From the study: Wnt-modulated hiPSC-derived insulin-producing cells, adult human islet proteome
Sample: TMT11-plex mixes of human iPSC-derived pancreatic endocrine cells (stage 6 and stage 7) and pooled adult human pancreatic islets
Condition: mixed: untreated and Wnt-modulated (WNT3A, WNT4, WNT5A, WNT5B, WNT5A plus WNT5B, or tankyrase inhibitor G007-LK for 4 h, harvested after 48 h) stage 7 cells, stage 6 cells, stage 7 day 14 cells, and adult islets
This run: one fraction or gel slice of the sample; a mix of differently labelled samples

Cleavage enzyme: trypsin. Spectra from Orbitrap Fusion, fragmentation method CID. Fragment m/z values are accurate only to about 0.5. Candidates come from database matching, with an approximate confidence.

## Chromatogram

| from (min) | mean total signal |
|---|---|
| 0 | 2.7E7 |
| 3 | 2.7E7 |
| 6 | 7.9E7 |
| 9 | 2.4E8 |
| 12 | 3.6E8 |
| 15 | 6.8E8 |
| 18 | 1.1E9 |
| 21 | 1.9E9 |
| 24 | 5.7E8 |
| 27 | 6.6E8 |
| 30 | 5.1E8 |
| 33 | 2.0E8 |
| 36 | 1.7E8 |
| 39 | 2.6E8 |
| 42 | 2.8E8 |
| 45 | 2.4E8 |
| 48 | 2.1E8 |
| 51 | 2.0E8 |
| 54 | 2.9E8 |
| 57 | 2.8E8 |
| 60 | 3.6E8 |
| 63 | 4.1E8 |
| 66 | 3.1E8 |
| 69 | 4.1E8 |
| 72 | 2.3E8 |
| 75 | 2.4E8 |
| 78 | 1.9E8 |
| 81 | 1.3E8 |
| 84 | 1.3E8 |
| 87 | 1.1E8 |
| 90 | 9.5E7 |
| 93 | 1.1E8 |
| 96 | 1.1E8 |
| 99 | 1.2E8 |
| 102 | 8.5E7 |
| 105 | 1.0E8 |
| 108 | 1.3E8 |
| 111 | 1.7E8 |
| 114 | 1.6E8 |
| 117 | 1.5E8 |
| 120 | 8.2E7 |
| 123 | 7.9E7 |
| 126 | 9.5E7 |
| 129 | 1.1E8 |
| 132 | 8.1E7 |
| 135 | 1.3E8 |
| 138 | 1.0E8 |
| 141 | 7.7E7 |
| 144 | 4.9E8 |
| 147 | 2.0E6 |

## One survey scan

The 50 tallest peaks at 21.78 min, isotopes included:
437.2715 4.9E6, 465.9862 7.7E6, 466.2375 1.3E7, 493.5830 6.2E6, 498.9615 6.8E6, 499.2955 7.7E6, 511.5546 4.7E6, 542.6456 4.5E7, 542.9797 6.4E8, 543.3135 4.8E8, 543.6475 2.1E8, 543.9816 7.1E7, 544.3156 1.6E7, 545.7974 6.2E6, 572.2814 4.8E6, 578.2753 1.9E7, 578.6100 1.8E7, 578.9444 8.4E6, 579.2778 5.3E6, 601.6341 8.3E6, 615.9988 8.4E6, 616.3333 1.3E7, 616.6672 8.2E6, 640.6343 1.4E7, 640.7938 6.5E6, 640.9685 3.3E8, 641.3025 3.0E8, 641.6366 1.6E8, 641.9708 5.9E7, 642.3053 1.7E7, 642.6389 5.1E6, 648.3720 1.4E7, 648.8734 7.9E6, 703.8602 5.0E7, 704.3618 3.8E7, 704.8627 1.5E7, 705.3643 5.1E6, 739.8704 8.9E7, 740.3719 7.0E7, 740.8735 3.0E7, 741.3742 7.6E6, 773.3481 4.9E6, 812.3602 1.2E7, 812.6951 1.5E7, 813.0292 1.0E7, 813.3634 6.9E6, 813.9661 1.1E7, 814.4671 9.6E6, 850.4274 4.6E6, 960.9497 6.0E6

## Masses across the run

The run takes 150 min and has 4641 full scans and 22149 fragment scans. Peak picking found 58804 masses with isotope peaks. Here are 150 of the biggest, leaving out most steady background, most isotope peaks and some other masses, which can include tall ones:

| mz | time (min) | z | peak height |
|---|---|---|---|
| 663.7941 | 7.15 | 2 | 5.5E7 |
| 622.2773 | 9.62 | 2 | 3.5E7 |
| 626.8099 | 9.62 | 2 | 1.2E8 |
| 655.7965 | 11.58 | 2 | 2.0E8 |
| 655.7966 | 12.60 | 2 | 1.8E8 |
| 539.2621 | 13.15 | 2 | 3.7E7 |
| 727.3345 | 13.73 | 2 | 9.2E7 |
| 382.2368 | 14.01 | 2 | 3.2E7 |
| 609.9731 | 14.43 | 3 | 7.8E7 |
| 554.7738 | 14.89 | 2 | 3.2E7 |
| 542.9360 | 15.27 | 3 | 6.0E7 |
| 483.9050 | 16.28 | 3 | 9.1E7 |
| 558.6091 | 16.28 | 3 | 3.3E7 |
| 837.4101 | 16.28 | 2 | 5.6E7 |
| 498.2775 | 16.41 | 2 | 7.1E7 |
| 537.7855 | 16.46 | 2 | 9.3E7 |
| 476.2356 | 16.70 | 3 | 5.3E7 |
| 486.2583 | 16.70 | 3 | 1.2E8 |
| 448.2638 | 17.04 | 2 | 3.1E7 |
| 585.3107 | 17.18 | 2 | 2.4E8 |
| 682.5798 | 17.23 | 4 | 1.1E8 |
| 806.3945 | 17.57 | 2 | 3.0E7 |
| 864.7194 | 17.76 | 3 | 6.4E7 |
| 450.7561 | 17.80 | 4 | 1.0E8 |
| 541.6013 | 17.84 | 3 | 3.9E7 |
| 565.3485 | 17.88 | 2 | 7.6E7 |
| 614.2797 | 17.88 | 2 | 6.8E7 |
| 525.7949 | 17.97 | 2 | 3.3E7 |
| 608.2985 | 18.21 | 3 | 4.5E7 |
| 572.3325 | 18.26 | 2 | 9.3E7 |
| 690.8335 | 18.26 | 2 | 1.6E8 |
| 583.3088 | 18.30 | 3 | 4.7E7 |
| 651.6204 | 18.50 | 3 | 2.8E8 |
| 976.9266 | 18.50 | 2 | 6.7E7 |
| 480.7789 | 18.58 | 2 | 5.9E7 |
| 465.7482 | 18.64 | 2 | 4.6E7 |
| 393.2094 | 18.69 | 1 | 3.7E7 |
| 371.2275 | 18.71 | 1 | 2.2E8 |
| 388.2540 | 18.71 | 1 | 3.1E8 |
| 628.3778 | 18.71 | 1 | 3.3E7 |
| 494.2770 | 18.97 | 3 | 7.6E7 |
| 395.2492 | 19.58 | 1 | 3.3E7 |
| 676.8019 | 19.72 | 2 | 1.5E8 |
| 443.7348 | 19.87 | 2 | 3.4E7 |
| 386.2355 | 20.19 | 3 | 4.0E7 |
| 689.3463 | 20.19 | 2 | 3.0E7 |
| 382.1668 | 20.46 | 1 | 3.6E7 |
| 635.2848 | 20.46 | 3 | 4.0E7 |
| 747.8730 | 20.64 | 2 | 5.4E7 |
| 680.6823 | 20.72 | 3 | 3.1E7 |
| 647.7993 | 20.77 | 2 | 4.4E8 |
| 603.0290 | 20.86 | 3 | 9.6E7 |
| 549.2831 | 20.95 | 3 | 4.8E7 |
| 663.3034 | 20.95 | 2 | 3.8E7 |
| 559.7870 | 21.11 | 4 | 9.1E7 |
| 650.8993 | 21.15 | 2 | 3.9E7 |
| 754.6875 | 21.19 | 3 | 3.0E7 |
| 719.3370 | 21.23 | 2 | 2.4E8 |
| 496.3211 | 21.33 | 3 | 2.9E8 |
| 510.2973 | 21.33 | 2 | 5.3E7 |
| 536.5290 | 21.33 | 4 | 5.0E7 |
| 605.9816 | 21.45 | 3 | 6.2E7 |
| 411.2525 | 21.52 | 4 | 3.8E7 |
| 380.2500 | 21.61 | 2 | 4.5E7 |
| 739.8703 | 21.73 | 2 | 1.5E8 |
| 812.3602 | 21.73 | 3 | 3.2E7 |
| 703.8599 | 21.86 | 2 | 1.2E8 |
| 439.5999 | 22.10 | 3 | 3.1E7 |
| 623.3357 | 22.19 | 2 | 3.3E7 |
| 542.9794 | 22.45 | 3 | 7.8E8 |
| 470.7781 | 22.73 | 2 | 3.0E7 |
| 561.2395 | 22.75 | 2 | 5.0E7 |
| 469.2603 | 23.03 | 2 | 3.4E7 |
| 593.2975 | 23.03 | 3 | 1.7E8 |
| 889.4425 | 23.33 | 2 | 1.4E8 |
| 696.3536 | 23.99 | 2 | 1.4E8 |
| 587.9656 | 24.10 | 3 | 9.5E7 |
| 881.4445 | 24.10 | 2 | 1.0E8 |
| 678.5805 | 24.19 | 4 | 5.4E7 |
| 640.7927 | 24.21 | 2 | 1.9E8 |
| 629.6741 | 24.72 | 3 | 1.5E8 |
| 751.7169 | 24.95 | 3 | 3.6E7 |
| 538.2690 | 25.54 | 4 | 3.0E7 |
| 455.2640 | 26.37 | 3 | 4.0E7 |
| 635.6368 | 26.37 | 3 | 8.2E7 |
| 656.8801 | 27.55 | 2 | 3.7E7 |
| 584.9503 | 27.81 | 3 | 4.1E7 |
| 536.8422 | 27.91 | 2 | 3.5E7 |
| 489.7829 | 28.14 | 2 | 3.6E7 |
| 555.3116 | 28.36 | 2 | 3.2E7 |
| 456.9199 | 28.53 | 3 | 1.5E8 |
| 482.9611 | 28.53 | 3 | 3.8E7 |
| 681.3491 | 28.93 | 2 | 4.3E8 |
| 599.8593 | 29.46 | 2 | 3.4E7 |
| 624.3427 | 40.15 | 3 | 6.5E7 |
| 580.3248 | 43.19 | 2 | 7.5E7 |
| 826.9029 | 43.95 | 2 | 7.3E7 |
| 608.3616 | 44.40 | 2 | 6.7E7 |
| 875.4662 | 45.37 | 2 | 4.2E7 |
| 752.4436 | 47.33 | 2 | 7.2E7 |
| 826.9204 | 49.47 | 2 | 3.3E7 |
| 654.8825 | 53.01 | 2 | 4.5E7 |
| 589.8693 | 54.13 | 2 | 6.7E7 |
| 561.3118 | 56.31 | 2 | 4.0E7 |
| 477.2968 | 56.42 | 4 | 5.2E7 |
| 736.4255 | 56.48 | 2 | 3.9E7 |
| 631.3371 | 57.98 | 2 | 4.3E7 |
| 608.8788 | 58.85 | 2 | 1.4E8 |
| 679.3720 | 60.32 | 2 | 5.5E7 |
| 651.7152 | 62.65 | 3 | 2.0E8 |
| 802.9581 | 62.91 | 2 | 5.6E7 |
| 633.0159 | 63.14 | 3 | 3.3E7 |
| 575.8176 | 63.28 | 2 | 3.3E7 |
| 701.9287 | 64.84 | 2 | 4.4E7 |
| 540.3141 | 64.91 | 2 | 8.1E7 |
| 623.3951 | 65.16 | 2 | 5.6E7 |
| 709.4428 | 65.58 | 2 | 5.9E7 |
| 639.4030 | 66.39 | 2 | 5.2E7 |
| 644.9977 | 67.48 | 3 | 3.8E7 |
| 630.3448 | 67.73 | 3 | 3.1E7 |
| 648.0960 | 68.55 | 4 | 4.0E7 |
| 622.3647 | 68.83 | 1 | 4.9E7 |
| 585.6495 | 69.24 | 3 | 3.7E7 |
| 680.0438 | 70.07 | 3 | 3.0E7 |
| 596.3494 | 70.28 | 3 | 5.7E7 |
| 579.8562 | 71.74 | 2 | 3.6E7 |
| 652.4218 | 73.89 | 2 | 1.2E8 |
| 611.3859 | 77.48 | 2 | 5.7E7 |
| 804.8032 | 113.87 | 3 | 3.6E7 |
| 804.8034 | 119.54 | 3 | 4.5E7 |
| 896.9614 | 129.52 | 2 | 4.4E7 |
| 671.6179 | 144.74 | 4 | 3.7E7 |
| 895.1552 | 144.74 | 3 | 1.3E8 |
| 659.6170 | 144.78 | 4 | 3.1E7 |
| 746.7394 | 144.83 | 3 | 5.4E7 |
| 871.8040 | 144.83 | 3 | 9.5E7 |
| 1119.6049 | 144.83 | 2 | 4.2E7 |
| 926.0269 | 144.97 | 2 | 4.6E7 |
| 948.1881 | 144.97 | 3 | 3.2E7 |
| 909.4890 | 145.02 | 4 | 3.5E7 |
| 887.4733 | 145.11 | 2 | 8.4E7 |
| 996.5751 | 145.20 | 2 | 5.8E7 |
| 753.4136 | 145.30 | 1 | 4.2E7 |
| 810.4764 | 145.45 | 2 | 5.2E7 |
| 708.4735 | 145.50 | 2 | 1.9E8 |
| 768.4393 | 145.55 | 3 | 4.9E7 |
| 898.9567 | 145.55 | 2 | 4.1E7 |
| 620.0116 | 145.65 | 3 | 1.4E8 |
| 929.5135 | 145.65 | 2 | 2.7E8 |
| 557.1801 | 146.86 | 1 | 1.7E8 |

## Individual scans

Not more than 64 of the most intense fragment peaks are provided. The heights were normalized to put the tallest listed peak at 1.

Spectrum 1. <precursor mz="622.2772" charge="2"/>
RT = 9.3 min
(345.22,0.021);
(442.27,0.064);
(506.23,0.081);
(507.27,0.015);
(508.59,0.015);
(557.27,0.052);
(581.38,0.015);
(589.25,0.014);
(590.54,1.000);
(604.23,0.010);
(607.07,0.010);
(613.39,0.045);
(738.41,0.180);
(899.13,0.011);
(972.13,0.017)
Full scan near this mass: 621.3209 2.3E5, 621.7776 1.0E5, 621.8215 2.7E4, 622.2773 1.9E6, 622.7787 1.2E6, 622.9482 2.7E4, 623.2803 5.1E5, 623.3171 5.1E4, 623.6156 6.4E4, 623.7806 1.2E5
Fragment matches:
- y4+, 506.23
- b1+, 345.22
- b4+, 738.41
- precursor-H2O++, 613.39
- y4+ isotope, 507.27
Sequence: (tmt)-DYDDM(ox)SPR
Est. probability: 99%

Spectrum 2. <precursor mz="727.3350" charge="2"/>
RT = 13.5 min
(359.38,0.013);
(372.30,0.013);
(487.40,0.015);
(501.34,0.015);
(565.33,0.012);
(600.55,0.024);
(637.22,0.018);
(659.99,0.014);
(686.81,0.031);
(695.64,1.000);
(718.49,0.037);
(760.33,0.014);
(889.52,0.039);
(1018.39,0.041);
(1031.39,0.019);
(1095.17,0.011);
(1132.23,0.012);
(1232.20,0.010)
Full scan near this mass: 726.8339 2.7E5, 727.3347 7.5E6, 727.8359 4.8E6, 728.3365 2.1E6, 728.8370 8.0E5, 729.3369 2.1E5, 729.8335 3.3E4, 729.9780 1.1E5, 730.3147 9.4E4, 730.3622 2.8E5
Fragment matches:
- y4+, 565.33
- b4+, 600.55
- b6+, 889.52
- b7+, 1018.39
- precursor-H2O++, 718.49
Sequence: (tmt)-EGALC(cam)EENM(ox)R
Est. probability: 90%

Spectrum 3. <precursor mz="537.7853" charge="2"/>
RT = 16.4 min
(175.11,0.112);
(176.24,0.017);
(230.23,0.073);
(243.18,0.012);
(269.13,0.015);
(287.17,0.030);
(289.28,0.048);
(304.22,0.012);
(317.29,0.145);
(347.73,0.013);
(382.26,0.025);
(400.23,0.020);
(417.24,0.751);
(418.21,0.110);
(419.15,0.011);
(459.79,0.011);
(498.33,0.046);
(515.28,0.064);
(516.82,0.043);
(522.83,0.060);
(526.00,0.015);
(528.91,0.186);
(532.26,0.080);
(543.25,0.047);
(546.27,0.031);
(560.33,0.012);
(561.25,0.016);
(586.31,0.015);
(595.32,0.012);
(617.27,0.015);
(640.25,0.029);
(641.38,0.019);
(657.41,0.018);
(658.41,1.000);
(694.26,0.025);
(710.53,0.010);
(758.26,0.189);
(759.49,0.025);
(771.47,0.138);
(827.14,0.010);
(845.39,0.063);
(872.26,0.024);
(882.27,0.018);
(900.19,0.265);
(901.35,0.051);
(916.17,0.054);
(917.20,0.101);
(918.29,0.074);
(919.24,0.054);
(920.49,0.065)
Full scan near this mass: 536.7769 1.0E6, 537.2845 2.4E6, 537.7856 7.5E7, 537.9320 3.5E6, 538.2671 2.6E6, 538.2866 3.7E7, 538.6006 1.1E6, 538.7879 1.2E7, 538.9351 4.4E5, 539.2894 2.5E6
Fragment matches:
- y1+, 175.11
- y3+, 417.24
- y4+, 532.26
- y6+, 758.26
- b1+, 317.29
- b3+, 543.25
- b4+, 658.41
- b5+, 771.47
- b6+, 900.19
- y2-NH3+, 287.17
- y3-NH3+, 400.23
- b4-H2O+, 640.25
- a1+, 289.28
- precursor-H2O++, 528.91
- y3+ isotope, 418.21
- b6+ isotope, 901.35
Sequence: (tmt)-SPEDLER
Est. probability: 99%

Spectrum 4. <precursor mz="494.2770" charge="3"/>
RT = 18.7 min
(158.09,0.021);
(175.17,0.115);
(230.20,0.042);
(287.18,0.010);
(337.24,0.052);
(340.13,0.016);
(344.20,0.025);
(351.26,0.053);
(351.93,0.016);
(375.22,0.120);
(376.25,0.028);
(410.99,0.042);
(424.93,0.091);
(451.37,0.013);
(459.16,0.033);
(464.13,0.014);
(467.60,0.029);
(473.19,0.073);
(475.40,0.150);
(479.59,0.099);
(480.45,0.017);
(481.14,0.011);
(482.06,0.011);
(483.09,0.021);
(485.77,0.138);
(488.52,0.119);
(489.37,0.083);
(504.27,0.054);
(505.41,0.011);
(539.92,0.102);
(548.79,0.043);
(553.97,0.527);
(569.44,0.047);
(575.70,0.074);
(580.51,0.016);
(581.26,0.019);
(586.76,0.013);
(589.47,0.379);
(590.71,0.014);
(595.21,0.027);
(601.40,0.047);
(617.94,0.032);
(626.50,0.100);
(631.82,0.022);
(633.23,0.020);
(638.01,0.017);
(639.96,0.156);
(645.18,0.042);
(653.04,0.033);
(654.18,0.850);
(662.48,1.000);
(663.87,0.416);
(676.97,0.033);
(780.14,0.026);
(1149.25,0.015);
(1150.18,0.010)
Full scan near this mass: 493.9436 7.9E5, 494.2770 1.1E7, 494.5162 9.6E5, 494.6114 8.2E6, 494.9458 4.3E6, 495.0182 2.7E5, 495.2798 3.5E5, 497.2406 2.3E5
Fragment matches:
- y1+, 175.17
- y3+, 375.22
- y4+, 504.27
- y5+, 633.23
- y7++, 569.44
- b1+, 344.20
- b2++, 351.26
- b3++, 424.93
- b5++, 553.97
- b6++, 589.47
- b7++, 654.18
- y1-NH3+, 158.09
- precursor-H2O+++, 488.52
- y3+ isotope, 376.25
- y4+ isotope, 505.41
Sequence: (tmt)-NK(tmt)FEEAER
Est. probability: 99%

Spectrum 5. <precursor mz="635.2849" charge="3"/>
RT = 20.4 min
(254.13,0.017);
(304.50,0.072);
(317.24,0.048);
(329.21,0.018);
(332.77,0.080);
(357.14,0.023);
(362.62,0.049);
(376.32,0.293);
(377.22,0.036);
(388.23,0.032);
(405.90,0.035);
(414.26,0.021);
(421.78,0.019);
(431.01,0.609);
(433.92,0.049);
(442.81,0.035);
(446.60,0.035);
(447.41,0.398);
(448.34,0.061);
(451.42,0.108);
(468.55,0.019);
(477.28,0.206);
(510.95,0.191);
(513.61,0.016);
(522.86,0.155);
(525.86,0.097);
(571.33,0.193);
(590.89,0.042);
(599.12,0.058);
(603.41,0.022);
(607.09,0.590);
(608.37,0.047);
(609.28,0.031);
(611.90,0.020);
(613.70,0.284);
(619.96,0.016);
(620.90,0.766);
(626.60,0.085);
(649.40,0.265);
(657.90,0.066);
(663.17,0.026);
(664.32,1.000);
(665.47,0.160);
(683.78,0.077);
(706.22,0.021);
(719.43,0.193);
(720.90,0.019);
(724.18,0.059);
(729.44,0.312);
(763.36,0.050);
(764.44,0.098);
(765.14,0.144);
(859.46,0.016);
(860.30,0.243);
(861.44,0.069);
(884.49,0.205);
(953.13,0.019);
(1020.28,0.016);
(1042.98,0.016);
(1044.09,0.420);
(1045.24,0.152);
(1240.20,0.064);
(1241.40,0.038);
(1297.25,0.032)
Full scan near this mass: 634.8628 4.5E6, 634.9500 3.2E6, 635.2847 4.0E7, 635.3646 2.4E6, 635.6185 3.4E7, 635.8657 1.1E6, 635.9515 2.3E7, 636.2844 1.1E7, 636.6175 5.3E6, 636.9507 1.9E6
Fragment matches:
- y1+, 376.32
- y2+, 447.41
- y3+, 607.09
- y4+, 664.32
- y4++, 332.77
- y5+, 763.36
- y6+, 860.30
- y6++, 431.01
- y7++, 510.95
- y8++, 590.89
- b1+, 317.24
- b2+, 477.28
- b4+, 724.18
- b5+, 884.49
- b6+, 1044.09
- b6++, 522.86
- b7++, 571.33
- b8++, 620.90
- b9++, 649.40
- b10++, 729.44
- b11++, 765.14
- b4-H2O+, 706.22
- y1+ isotope, 377.22
- y2+ isotope, 448.34
- y4+ isotope, 665.47
- y6+ isotope, 861.44
- b6+ isotope, 1045.24
Sequence: (tmt)-SC(cam)C(cam)SC(cam)C(cam)PVGC(cam)AK(tmt)
Est. probability: 99%

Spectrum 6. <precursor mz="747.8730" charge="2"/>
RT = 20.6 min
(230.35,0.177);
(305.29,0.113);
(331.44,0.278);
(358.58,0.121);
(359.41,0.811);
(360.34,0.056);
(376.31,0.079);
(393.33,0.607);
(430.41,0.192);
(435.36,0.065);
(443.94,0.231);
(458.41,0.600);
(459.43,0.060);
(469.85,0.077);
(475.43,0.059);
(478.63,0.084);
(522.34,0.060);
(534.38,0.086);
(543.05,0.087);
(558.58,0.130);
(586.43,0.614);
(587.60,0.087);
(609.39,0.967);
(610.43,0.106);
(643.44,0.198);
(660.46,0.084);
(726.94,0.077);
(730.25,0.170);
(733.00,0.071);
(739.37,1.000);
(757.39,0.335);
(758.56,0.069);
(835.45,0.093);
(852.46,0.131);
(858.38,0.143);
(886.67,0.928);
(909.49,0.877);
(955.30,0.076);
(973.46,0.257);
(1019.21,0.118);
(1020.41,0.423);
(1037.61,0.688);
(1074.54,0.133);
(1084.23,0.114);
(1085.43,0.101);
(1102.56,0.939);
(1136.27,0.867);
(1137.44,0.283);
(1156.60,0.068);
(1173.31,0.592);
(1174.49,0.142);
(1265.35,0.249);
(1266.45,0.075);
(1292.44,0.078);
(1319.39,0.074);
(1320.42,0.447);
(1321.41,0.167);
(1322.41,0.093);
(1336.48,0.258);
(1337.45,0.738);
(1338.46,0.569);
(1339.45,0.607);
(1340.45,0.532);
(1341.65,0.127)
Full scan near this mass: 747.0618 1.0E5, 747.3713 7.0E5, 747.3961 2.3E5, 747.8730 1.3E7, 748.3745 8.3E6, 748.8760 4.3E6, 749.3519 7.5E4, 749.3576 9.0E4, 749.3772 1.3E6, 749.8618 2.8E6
Fragment matches:
- y3+, 393.33
- y4+, 522.34
- y5+, 609.39
- y7+, 852.46
- y8+, 909.49
- y9+, 1037.61
- y10+, 1136.27
- b1+, 359.41
- b2+, 458.41
- b3+, 586.43
- b4+, 643.44
- b5+, 757.39
- b6+, 886.67
- b7+, 973.46
- b8+, 1102.56
- y3-NH3+, 376.31
- y7-NH3+, 835.45
- b9-NH3+, 1156.60
- a1+, 331.44
- a2+, 430.41
- a3+, 558.58
- y5++ or y2-NH3+, 305.29
- b1+ isotope, 360.34
- b2+ isotope, 459.43
- b3+ isotope, 587.60
- y5+ isotope, 610.43
- b5+ isotope, 758.56
- y10+ isotope, 1137.44
Sequence: (tmt)-EVQGNESEAFR
Est. probability: 99%

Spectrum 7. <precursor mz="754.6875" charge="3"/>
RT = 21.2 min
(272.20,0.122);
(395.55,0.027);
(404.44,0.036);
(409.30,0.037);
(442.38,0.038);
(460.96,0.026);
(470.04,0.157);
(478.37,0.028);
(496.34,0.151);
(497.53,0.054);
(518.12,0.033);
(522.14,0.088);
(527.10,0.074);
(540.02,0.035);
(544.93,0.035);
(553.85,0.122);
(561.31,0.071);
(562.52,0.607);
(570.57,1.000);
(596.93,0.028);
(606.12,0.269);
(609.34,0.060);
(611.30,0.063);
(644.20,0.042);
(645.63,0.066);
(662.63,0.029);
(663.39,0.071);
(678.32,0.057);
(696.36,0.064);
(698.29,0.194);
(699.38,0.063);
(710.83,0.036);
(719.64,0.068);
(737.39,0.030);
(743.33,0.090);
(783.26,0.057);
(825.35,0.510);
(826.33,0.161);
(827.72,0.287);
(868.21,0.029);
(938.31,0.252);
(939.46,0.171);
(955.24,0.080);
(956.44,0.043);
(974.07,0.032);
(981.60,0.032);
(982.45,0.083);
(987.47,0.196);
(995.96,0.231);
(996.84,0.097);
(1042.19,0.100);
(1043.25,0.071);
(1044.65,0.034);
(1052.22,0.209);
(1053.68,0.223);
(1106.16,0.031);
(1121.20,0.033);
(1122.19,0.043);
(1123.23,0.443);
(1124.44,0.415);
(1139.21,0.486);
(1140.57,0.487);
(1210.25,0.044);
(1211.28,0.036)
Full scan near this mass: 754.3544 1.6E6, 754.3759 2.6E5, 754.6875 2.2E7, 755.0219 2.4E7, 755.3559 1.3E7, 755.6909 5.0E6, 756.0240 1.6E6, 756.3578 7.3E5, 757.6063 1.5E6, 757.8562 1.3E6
Fragment matches:
- y2+, 272.20
- y3+, 409.30
- y4+, 496.34
- y5+, 611.30
- y6+, 698.29
- y8+, 955.24
- y9+, 1042.19
- y10+, 1139.21
- y10++, 570.57
- y11++, 606.12
- y12++, 662.63
- y15++, 827.72
- b2+, 522.14
- b3+, 609.34
- b4+, 696.36
- b5+, 825.35
- b6+, 938.31
- b7+, 1052.22
- b8+, 1123.23
- b16++, 995.96
- b17++, 1044.65
- y4+ isotope, 497.53
- y6+ isotope, 699.38
- b6+ isotope, 939.46
- y9+ isotope, 1043.25
Sequence: (tmt)-EYSSELNAPSQESDSHPR
Est. probability: 99%

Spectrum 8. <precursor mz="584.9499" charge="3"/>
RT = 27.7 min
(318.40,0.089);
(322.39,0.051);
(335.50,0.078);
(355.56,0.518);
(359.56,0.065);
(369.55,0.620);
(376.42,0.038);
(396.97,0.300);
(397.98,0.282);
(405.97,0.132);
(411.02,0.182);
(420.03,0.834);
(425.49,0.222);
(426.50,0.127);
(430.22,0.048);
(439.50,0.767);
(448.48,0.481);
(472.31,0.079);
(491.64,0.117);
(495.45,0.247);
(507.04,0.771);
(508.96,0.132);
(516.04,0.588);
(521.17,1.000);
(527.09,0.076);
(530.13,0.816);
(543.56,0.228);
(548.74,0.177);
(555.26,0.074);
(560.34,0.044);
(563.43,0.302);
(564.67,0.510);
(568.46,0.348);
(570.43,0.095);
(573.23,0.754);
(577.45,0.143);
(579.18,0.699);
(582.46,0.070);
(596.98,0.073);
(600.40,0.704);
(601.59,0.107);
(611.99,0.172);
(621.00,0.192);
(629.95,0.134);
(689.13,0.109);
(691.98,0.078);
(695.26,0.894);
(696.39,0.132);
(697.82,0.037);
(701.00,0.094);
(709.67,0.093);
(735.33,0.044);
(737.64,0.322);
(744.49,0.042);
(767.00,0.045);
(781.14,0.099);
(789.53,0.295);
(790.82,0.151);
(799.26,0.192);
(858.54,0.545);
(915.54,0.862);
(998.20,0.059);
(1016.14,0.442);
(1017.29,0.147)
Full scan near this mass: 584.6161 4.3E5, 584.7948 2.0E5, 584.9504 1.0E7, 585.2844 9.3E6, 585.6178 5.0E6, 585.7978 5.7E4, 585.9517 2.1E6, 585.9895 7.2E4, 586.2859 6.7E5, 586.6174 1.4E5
Fragment matches:
- y2+, 335.50
- y3+, 495.45
- y5+, 695.26
- y6+, 858.54
- y7+, 915.54
- y8++, 508.96
- y12++, 697.82
- b1+, 359.56
- b2+, 472.31
- b3+, 543.56
- b4+, 600.40
- b5+, 737.64
- b5++, 369.55
- b6++, 420.03
- b7++, 448.48
- b8++, 530.13
- b10++, 629.95
- y10-H2O++, 596.98
- y12-H2O++, 689.13
- b6-H2O++, 411.02
- b10-H2O++, 621.00
- b11-H2O++, 701.00
- b12-H2O++, 781.14
- y9++ or b9-H2O++, 577.45
- precursor-H2O+++, 579.18
- b4+ isotope, 601.59
- y5+ isotope, 696.39
Sequence: (tmt)-ELAGHTGYLSC(cam)C(cam)R
Est. probability: 99%

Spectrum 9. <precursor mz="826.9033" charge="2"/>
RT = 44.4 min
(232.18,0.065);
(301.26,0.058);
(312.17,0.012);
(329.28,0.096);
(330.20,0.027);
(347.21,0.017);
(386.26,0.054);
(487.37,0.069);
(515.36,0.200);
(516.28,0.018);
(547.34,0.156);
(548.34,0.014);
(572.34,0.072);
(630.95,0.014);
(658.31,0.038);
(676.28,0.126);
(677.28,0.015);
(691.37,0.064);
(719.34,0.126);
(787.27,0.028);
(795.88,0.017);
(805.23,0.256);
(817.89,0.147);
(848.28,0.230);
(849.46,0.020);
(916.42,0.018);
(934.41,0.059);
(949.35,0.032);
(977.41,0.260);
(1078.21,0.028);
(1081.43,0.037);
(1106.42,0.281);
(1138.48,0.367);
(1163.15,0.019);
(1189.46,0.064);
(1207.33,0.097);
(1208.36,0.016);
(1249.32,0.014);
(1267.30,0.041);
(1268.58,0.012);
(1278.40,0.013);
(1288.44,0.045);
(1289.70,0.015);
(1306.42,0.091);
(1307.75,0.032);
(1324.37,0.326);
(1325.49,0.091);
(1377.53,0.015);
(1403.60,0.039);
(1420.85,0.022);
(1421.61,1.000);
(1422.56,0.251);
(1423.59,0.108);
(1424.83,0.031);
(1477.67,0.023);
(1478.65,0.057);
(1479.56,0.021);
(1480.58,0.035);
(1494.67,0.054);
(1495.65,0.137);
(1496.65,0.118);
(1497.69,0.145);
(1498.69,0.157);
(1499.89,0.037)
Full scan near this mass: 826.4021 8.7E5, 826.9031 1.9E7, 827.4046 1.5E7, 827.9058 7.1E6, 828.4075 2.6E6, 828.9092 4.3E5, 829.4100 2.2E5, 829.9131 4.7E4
Fragment matches:
- y2+, 232.18
- y3+, 347.21
- y5+, 547.34
- y6+, 676.28
- y7+, 805.23
- y8+, 934.41
- y9+, 1081.43
- y10+, 1138.48
- y11+, 1267.30
- y12+, 1324.37
- b1+, 329.28
- b2+, 386.26
- b3+, 515.36
- b4+, 572.34
- b5+, 719.34
- b6+, 848.28
- b7+, 977.41
- b8+, 1106.42
- b9+, 1207.33
- b11+, 1421.61
- b12+, 1478.65
- y6-H2O+, 658.31
- y7-H2O+, 787.27
- b9-H2O+, 1189.46
- b10-H2O+, 1288.44
- b11-H2O+, 1403.60
- a1+, 301.26
- a3+, 487.37
- a5+, 691.37
- a7+, 949.35
- b10+ or y12-H2O+, 1306.42
- precursor-H2O++, 817.89
- b3+ isotope, 516.28
- y5+ isotope, 548.34
- y6+ isotope, 677.28
- b6+ isotope, 849.46
- b9+ isotope, 1208.36
- y12+ isotope, 1325.49
- b11+ isotope, 1422.56
- b12+ isotope, 1479.56
Sequence: (tmt)-VGEGFEEETVDGR
Est. probability: 99%

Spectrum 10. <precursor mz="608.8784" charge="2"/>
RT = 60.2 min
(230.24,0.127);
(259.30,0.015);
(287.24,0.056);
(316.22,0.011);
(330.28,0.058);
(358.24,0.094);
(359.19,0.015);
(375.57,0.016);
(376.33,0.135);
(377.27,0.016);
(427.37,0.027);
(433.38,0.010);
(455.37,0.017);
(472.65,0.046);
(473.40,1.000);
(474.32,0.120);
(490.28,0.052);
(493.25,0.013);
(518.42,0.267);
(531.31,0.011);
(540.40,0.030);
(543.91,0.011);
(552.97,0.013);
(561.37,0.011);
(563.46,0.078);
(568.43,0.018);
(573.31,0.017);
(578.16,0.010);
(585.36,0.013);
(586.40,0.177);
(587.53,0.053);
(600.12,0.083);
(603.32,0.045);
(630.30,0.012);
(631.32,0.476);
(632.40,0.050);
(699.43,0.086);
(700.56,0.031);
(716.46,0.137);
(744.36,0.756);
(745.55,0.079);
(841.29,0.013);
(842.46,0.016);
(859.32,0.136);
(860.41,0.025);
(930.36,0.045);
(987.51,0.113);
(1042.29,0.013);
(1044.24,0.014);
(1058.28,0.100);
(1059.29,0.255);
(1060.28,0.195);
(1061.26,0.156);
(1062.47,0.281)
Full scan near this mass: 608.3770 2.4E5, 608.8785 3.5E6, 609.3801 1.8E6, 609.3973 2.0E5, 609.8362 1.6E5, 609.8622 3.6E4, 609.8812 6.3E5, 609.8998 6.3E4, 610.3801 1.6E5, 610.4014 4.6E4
Fragment matches:
- y1+, 376.33
- y2+, 473.40
- y3+, 586.40
- y4+, 699.43
- y5+, 859.32
- b1+, 287.24
- b2+, 358.24
- b3+, 518.42
- b4+, 631.32
- b5+, 744.36
- a2+, 330.28
- a3+, 490.28
- a4+, 603.32
- a5+, 716.46
- precursor-H2O++, 600.12
- y1+ isotope, 377.27
- y2+ isotope, 474.32
- y3+ isotope, 587.53
- b4+ isotope, 632.40
- y4+ isotope, 700.56
- b5+ isotope, 745.55
- y5+ isotope, 860.41
Sequence: (tmt)-GAC(cam)LLPK(tmt)
Est. probability: 99%

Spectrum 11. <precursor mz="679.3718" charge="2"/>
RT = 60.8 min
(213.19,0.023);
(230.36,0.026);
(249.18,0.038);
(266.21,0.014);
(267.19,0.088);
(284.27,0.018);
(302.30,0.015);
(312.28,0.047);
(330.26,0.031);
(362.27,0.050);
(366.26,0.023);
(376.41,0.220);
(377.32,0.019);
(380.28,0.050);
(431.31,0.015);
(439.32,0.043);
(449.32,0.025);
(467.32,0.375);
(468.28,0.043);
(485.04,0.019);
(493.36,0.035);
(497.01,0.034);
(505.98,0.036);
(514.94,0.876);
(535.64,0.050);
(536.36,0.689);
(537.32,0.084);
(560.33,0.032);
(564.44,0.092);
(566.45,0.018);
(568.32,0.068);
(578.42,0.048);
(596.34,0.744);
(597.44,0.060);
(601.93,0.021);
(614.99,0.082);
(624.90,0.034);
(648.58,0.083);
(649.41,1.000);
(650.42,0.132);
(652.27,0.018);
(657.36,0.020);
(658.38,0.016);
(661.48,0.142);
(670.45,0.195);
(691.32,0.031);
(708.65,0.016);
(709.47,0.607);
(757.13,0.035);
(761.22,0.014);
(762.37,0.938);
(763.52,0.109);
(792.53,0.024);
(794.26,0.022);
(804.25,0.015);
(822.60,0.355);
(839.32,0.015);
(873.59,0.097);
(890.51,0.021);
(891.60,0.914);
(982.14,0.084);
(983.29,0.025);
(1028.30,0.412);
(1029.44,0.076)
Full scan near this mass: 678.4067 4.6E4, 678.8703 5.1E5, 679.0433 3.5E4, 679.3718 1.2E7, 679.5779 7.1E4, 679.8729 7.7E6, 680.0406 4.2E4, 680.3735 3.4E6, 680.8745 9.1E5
Fragment matches:
- y1+, 376.41
- y2+, 536.36
- y3+, 649.41
- y4+, 762.37
- y5+, 891.60
- y6+, 1028.30
- y6++, 514.94
- y7++, 564.44
- y8++, 614.99
- b3+, 330.26
- b4+, 467.32
- b5+, 596.34
- b6+, 709.47
- b7+, 822.60
- y5-H2O+, 873.59
- b2-H2O+, 213.19
- b3-H2O+, 312.28
- b4-H2O+, 449.32
- b5-H2O+, 578.42
- b6-H2O+, 691.32
- a4+, 439.32
- a5+, 568.32
- precursor-H2O++, 670.45
- y1+ isotope, 377.32
- b4+ isotope, 468.28
- y2+ isotope, 537.32
- b5+ isotope, 597.44
- y3+ isotope, 650.42
- y4+ isotope, 763.52
- y6+ isotope, 1029.44
Sequence: (ac)-STVHEILC(cam)K(tmt)
Est. probability: 99%

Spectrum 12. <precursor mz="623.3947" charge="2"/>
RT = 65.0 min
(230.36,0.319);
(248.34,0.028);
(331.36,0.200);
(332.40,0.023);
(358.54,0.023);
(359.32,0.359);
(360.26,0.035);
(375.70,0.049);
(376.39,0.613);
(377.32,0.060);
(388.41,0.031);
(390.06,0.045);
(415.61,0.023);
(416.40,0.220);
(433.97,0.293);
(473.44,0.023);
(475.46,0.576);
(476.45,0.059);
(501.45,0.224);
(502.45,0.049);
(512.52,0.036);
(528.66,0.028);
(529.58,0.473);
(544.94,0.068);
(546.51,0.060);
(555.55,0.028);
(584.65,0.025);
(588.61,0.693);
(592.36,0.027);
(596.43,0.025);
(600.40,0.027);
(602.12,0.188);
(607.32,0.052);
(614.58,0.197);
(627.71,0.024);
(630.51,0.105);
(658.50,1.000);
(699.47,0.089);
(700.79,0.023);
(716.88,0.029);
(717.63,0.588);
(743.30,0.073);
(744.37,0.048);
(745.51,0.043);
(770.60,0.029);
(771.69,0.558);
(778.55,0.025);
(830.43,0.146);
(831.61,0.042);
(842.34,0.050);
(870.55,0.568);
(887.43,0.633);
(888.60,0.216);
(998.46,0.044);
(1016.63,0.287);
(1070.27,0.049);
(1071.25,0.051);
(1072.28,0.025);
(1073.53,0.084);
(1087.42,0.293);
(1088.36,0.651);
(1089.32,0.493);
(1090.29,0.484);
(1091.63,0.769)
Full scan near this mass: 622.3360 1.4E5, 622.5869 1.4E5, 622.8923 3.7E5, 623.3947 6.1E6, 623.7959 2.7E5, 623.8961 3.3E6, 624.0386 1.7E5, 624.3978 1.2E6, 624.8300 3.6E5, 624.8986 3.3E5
Fragment matches:
- y1+, 376.39
- y2+, 475.46
- y3+, 588.61
- y4+, 717.63
- y5+, 830.43
- y6+, 887.43
- b1+, 359.32
- b2+, 416.40
- b3+, 529.58
- b4+, 658.50
- b5+, 771.69
- b6+, 870.55
- y4-H2O+, 699.47
- a1+, 331.36
- a2+, 388.41
- a3+, 501.45
- a4+, 630.51
- precursor-H2O++, 614.58
- b1+ isotope, 360.26
- y1+ isotope, 377.32
- y2+ isotope, 476.45
- y5+ isotope, 831.61
- y6+ isotope, 888.60
Sequence: (tmt)-EGLEIVK(tmt)
Est. probability: 99%

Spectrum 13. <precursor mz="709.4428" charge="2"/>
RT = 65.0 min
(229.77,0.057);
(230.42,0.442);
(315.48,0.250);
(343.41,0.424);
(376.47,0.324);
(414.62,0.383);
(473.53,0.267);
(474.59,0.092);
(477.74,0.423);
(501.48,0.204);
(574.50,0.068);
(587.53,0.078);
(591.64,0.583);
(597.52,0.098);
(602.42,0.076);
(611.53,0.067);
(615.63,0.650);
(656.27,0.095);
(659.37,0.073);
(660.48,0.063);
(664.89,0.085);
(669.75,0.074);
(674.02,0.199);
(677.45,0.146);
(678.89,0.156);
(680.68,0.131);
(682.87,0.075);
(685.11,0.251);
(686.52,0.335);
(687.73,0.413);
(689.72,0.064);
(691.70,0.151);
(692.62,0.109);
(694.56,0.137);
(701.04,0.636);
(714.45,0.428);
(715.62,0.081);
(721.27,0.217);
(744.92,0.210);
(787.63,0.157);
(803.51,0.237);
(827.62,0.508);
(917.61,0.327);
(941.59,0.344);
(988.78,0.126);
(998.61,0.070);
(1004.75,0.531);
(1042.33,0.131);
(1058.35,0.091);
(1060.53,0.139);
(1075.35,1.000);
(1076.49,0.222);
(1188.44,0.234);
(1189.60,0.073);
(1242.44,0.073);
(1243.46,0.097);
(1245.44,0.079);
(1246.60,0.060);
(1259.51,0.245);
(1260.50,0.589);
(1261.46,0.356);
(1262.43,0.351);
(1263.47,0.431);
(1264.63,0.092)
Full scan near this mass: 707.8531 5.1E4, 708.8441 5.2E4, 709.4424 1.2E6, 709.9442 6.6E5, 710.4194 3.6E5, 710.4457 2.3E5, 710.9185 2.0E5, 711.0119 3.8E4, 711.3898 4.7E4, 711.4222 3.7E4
Fragment matches:
- y1+, 376.47
- y2+, 477.74
- y3+, 591.64
- y5+, 803.51
- y6+, 917.61
- y7+, 1004.75
- b1+, 343.41
- b2+, 414.62
- b3+, 501.48
- b4+, 615.63
- b5+, 714.45
- b6+, 827.62
- b7+, 941.59
- y3-NH3+, 574.50
- b4-H2O+, 597.52
- a1+, 315.48
- a3+, 473.53
- a4+, 587.53
- b5+ isotope, 715.62
Sequence: (tmt)-IASNVLNTK(tmt)
Est. probability: 99%

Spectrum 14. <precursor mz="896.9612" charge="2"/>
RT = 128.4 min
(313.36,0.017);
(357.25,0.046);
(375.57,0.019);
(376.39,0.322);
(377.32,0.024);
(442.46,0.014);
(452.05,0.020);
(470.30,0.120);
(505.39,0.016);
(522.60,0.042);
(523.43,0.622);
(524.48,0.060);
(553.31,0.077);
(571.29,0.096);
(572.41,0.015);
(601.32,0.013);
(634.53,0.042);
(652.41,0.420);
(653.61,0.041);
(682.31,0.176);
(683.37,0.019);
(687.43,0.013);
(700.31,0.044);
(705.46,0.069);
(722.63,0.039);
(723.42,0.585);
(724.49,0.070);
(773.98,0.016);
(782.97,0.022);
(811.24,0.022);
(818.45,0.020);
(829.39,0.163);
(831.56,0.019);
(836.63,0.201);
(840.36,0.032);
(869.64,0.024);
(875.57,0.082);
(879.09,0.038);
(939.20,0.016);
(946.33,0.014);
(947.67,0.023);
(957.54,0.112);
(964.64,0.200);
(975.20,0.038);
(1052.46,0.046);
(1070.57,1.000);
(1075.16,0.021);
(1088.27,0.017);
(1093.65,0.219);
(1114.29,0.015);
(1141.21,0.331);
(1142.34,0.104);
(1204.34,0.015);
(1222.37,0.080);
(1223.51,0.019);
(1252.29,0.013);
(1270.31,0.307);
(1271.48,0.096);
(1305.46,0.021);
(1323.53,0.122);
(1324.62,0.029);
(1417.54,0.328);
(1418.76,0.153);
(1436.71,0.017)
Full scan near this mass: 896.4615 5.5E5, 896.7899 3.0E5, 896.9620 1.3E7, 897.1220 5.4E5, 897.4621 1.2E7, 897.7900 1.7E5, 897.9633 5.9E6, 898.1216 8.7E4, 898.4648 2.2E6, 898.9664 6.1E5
Fragment matches:
- y1+, 376.39
- y2+, 523.43
- y3+, 652.41
- y4+, 723.42
- y5+, 836.63
- y6+, 964.64
- y7+, 1093.65
- y9+, 1323.53
- y11++, 782.97
- y12++, 840.36
- b3+, 357.25
- b4+, 470.30
- b5+, 571.29
- b6+, 700.31
- b7+, 829.39
- b8+, 957.54
- b9+, 1070.57
- b11+, 1270.31
- b12+, 1417.54
- y3-H2O+, 634.53
- y4-H2O+, 705.46
- y6-NH3+, 947.67
- b5-H2O+, 553.31
- b6-H2O+, 682.31
- b7-H2O+, 811.24
- b9-H2O+, 1052.46
- y1+ isotope, 377.32
- y2+ isotope, 524.48
- b5+ isotope, 572.41
- y3+ isotope, 653.61
- y4+ isotope, 724.49
- b11+ isotope, 1271.48
- y9+ isotope, 1324.62
Sequence: (ac)-ADQLTEEQIAEFK(tmt)
Est. probability: 99%

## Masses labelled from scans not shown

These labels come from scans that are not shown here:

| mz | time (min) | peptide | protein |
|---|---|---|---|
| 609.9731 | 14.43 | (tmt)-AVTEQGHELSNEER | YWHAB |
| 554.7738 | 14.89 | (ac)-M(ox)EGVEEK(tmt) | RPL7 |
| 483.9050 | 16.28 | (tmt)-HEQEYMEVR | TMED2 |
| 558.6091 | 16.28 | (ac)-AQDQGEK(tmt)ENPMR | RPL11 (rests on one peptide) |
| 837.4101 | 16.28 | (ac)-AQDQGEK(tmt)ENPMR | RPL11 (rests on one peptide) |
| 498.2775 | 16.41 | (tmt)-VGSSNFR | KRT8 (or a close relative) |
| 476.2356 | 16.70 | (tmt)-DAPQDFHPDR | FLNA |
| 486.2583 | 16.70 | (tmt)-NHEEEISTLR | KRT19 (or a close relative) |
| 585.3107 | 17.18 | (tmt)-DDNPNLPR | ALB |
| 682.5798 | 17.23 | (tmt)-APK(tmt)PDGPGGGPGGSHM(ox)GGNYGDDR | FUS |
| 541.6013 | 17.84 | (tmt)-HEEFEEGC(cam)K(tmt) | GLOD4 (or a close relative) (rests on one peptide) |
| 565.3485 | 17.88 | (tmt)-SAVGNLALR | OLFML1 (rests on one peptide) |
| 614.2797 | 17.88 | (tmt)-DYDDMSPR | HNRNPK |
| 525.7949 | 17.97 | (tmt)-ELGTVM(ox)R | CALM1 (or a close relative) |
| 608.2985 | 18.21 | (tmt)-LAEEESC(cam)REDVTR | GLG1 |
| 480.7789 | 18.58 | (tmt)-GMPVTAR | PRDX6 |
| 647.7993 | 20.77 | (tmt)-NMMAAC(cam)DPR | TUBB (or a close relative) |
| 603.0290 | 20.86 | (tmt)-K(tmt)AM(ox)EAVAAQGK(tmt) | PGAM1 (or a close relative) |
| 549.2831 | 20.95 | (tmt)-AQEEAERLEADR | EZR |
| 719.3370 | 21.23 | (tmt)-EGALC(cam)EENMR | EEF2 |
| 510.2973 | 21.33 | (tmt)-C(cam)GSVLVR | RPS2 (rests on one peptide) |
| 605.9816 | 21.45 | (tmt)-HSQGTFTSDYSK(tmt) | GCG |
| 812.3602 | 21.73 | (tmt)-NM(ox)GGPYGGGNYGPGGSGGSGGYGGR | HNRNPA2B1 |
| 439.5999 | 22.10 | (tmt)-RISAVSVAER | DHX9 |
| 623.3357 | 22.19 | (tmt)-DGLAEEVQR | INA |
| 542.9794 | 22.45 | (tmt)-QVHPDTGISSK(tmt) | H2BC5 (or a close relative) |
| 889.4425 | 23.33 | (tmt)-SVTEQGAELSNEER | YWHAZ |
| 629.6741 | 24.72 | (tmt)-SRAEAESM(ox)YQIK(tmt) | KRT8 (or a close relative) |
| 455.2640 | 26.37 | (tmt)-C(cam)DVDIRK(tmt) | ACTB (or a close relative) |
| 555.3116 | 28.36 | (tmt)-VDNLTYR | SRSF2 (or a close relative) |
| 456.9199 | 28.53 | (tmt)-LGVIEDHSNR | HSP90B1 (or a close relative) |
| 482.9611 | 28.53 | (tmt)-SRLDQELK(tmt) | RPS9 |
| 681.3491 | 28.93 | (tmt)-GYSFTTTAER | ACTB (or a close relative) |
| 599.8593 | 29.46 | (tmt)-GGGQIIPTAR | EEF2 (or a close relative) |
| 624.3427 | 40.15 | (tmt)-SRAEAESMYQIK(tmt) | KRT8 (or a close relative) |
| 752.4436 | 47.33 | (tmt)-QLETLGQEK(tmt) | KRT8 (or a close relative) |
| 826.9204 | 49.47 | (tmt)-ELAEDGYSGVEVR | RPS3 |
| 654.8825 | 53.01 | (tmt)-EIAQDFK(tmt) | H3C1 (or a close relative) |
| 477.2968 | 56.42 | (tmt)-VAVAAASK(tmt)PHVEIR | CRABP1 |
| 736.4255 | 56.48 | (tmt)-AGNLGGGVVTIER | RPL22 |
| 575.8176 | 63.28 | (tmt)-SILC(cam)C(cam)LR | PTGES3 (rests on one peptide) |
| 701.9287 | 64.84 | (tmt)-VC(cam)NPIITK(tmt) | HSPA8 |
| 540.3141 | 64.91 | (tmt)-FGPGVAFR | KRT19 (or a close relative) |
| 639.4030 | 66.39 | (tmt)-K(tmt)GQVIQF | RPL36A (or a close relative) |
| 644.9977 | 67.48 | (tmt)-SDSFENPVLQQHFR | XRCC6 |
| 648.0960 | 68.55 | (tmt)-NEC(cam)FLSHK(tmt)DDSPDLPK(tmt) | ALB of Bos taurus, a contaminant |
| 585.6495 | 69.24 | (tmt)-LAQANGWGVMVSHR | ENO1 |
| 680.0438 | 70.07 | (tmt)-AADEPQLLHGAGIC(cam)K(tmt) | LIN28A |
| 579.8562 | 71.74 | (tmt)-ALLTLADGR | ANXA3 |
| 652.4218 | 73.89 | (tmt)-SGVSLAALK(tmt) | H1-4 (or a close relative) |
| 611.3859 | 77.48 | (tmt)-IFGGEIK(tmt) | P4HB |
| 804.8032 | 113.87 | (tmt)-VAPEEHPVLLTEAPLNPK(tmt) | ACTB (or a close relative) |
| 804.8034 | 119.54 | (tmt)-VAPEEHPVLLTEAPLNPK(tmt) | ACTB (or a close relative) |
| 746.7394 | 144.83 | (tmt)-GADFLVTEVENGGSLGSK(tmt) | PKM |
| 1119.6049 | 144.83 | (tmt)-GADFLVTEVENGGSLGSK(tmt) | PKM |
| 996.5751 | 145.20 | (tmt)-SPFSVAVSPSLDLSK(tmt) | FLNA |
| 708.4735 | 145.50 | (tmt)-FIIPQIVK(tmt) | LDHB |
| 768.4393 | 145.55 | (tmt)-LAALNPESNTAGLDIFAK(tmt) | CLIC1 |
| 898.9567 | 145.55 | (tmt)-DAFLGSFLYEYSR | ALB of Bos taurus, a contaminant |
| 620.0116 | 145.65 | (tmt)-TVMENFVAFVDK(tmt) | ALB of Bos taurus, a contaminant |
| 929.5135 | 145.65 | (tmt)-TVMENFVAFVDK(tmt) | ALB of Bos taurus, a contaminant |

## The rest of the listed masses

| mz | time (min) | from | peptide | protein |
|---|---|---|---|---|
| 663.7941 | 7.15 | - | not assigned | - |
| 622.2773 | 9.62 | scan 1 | (tmt)-DYDDM(ox)SPR | HNRNPK |
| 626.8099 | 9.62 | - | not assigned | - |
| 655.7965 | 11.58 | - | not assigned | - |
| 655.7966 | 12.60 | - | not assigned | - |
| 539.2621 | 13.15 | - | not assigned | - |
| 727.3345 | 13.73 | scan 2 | (tmt)-EGALC(cam)EENM(ox)R | EEF2 |
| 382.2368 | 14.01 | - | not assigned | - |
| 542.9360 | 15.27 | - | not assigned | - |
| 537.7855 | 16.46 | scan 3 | (tmt)-SPEDLER | GPI (or a close relative) |
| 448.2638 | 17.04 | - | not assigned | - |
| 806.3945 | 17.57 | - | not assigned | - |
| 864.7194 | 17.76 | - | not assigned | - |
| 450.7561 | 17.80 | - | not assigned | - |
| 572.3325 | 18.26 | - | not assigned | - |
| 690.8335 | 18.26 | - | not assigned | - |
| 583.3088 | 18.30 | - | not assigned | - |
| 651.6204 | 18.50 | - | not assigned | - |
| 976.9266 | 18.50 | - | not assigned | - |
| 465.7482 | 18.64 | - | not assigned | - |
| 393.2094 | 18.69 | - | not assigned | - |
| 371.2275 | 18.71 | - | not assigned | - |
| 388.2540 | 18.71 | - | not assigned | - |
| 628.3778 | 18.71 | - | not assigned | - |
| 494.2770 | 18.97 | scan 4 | (tmt)-NK(tmt)FEEAER | PRKCSH |
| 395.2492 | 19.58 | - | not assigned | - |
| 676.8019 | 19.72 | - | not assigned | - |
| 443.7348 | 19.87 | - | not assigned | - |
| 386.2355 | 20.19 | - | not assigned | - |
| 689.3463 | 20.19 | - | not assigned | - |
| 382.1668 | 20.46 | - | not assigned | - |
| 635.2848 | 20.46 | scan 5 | (tmt)-SC(cam)C(cam)SC(cam)C(cam)PVGC(cam)AK(tmt) | MT2A (or a close relative) |
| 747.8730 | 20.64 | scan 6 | (tmt)-EVQGNESEAFR | VIL1 |
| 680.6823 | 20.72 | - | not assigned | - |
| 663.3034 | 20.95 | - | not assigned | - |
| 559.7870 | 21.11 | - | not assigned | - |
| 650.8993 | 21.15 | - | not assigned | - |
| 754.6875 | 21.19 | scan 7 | (tmt)-EYSSELNAPSQESDSHPR | RBM25 |
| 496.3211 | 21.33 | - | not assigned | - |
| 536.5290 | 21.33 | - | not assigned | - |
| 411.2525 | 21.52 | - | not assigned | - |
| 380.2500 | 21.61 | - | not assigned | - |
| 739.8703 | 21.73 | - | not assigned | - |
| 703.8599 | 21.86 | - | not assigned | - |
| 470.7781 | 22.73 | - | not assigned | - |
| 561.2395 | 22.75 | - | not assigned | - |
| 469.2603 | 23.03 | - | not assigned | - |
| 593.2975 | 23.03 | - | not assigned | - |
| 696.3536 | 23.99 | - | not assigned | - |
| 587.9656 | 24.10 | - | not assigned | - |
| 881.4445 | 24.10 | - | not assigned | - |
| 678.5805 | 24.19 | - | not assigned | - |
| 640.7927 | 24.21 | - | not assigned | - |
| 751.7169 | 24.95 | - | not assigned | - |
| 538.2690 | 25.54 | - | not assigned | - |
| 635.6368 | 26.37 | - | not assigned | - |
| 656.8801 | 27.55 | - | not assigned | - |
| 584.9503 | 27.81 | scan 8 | (tmt)-ELAGHTGYLSC(cam)C(cam)R | GNB1 |
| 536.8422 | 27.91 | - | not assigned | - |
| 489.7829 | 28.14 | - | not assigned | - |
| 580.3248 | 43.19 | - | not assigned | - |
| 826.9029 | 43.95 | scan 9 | (tmt)-VGEGFEEETVDGR | CRABP1 |
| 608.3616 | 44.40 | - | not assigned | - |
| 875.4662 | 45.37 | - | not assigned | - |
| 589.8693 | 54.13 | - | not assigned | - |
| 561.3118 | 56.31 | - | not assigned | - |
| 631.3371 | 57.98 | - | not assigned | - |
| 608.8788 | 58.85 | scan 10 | (tmt)-GAC(cam)LLPK(tmt) | ALB of Bos taurus, a contaminant |
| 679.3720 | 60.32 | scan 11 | (ac)-STVHEILC(cam)K(tmt) | ANXA2 (or a close relative) |
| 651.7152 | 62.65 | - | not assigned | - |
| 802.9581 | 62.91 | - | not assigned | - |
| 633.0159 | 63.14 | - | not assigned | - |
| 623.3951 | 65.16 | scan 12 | (tmt)-EGLEIVK(tmt) | XRCC5 |
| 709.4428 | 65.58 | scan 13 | (tmt)-IASNVLNTK(tmt) | GTF3C1 |
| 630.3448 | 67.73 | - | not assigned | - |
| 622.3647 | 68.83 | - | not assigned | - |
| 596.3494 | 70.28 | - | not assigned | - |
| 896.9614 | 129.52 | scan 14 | (ac)-ADQLTEEQIAEFK(tmt) | CALM1 |
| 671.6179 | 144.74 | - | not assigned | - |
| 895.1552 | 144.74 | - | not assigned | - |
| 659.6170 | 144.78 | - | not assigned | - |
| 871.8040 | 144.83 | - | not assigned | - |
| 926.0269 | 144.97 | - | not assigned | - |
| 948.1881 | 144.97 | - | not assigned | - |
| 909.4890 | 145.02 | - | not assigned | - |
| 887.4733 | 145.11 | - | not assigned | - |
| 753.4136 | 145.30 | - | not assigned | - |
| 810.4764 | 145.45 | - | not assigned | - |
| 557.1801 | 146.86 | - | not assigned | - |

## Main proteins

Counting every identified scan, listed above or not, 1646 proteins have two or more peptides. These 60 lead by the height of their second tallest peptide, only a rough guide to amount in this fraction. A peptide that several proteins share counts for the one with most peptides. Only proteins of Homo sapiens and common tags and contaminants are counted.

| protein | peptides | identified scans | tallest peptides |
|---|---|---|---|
| Albumin (ALB, P02769, Bos taurus), a common contaminant | 22 | 46 | 2.7E8 1.4E8 4.1E7 |
| Keratin, type I cytoskeletal 19 (KRT19, P08727) | 11 | 16 | 1.2E8 8.1E7 3.0E7 |
| Keratin, type II cytoskeletal 8 (KRT8, P05787) | 9 | 26 | 1.5E8 7.2E7 7.1E7 |
| Albumin (ALB, P02768) | 18 | 27 | 2.4E8 7.0E7 1.3E7 |
| Filamin-A (FLNA, P21333) | 17 | 20 | 5.8E7 5.3E7 7.6E6 |
| Cellular retinoic acid-binding protein 1 (CRABP1, P29762) | 6 | 11 | 7.3E7 5.2E7 5.8E6 |
| Actin, cytoplasmic 1 (ACTB, P60709) | 18 | 51 | 4.3E8 4.5E7 4.0E7 |
| Heat shock cognate 71 kDa protein (HSPA8, P11142) | 6 | 9 | 3.6E8 4.4E7 1.5E7 |
| Small ribosomal subunit protein uS4 (RPS9, P46781) | 7 | 8 | 5.7E7 3.8E7 1.9E7 |
| Histone H1.4 (H1-4, P10412) | 6 | 13 | 1.2E8 3.5E7 2.3E7 |
| Elongation factor 2 (EEF2, P13639) | 7 | 11 | 2.4E8 3.4E7 2.2E7 |
| Calmodulin-1 (CALM1, P0DP23) | 3 | 11 | 4.4E7 3.3E7 8.2E6 |
| X-ray repair cross-complementing protein 5 (XRCC5, P13010) | 7 | 8 | 5.6E7 2.8E7 5.1E6 |
| Endoplasmin (HSP90B1, P14625) | 12 | 18 | 1.5E8 2.7E7 4.7E6 |
| Ezrin (EZR, P15311) | 10 | 12 | 4.8E7 2.6E7 4.2E6 |
| Heterogeneous nuclear ribonucleoproteins A2/B1 (HNRNPA2B1, P22626) | 4 | 10 | 3.2E7 2.6E7 1.2E6 |
| Annexin A2 (ANXA2, P07355) | 14 | 25 | 5.5E7 2.4E7 2.2E7 |
| Heterogeneous nuclear ribonucleoprotein K (HNRNPK, P61978) | 7 | 15 | 6.8E7 2.4E7 3.7E6 |
| Protein disulfide-isomerase (P4HB, P07237) | 8 | 11 | 5.7E7 2.3E7 7.8E6 |
| L-lactate dehydrogenase B chain (LDHB, P07195) | 3 | 4 | 1.9E8 2.2E7 3.5E4 |
| Large ribosomal subunit protein uL30 (RPL7, P18124) | 6 | 7 | 3.2E7 2.0E7 6.5E6 |
| 26S proteasome non-ATPase regulatory subunit 8 (PSMD8, P48556) | 2 | 3 | 2.2E7 2.0E7 |
| Interleukin enhancer-binding factor 3 (ILF3, Q12906) | 5 | 11 | 2.7E7 1.8E7 1.5E6 |
| Glucosidase 2 subunit beta (PRKCSH, P14314) | 6 | 8 | 7.6E7 1.8E7 6.2E6 |
| Small ribosomal subunit protein uS3 (RPS3, P23396) | 5 | 8 | 3.3E7 1.8E7 8.1E6 |
| Glucose-6-phosphate isomerase (GPI, P06744) | 4 | 6 | 9.3E7 1.8E7 2.0E6 |
| Myosin-9 (MYH9, P35579) | 27 | 38 | 1.9E7 1.7E7 1.2E7 |
| 14-3-3 protein zeta/delta (YWHAZ, P63104) | 4 | 17 | 1.4E8 1.7E7 8.6E6 |
| Heterogeneous nuclear ribonucleoprotein M (HNRNPM, P52272) | 8 | 13 | 1.8E7 1.6E7 1.4E6 |
| Isoform 2 of Tropomyosin alpha-3 chain (TPM3, P06753-2) | 9 | 10 | 1.9E7 1.6E7 4.8E6 |
| Malate dehydrogenase, mitochondrial (MDH2, P40926) | 5 | 6 | 2.7E7 1.6E7 8.2E6 |
| Annexin A3 (ANXA3, P12429) | 3 | 3 | 3.6E7 1.6E7 1.6E6 |
| Triosephosphate isomerase (TPI1, P60174) | 6 | 11 | 1.3E8 1.5E7 8.2E5 |
| Prothymosin alpha (PTMA, P06454) | 3 | 8 | 2.8E7 1.5E7 3.3E5 |
| RNA-binding protein 25 (RBM25, P49756) | 3 | 5 | 3.0E7 1.5E7 2.4E6 |
| Heat shock protein HSP 90-beta (HSP90AB1, P08238) | 12 | 22 | 1.9E7 1.4E7 8.0E6 |
| Probable ATP-dependent RNA helicase DDX17 (DDX17, Q92841) | 9 | 10 | 1.8E7 1.4E7 1.1E7 |
| Small ribosomal subunit protein eS1 (RPS3A, P61247) | 8 | 8 | 1.9E7 1.3E7 4.4E6 |
| Neurofilament medium polypeptide (NEFM, P07197) | 5 | 5 | 2.7E7 1.3E7 8.6E6 |
| Carboxypeptidase A1 (CPA1, P15085) | 2 | 3 | 2.2E7 1.3E7 |
| DNA-dependent protein kinase catalytic subunit (PRKDC, P78527) | 29 | 34 | 1.3E7 1.2E7 7.7E6 |
| Filamin-B (FLNB, O75369) | 19 | 21 | 1.7E7 1.2E7 4.9E6 |
| Ribosomal protein uL24-like (RPL26L1, Q9UNX3) (or a close relative) | 2 | 2 | 1.4E7 1.2E7 |
| Transitional endoplasmic reticulum ATPase (VCP, P55072) | 10 | 13 | 2.7E7 1.1E7 1.1E6 |
| Splicing factor, proline- and glutamine-rich (SFPQ, P23246) | 10 | 13 | 1.4E7 1.1E7 1.0E7 |
| Endoplasmic reticulum chaperone BiP (HSPA5, P11021) | 8 | 13 | 1.1E7 1.1E7 5.3E6 |
| Coatomer subunit alpha (COPA, P53621) | 9 | 10 | 3.0E7 1.1E7 4.6E6 |
| Histone H3.1 (H3C1, P68431) (or a close relative) | 4 | 6 | 4.5E7 1.1E7 9.9E5 |
| X-ray repair cross-complementing protein 6 (XRCC6, P12956) | 7 | 7 | 3.8E7 1.0E7 4.2E6 |
| Guanine nucleotide-binding protein G(I)/G(S)/G(T) subunit beta-1 (GNB1, P62873) | 4 | 4 | 4.1E7 1.0E7 1.7E6 |
| Ubiquitin-ribosomal protein eL40 fusion protein (UBA52, P62987) (or a close relative) | 4 | 6 | 2.4E7 9.8E6 1.6E5 |
| Myosin-10 (MYH10, P35580) | 21 | 23 | 1.2E7 8.7E6 5.7E6 |
| Small ribosomal subunit protein uS13 (RPS18, P62269) | 3 | 3 | 2.3E7 8.7E6 8.6E6 |
| Protein disulfide-isomerase A4 (PDIA4, P13667) | 10 | 15 | 1.5E7 8.6E6 6.8E6 |
| Stathmin (STMN1, P16949) | 2 | 2 | 1.6E7 8.6E6 |
| Lamin-B2 (LMNB2, Q03252) | 7 | 12 | 1.0E7 8.4E6 5.5E6 |
| 26S proteasome non-ATPase regulatory subunit 2 (PSMD2, Q13200) | 5 | 6 | 1.6E7 8.2E6 2.1E6 |
| Large ribosomal subunit protein eL13 (RPL13, P26373) | 5 | 6 | 9.1E6 8.2E6 4.9E6 |
| Clathrin heavy chain 1 (CLTC, Q00610) | 9 | 13 | 1.3E7 8.1E6 5.9E6 |
| Golgi resident protein GCP60 (ACBD3, Q9H3P7) | 5 | 5 | 9.4E6 8.0E6 7.1E6 |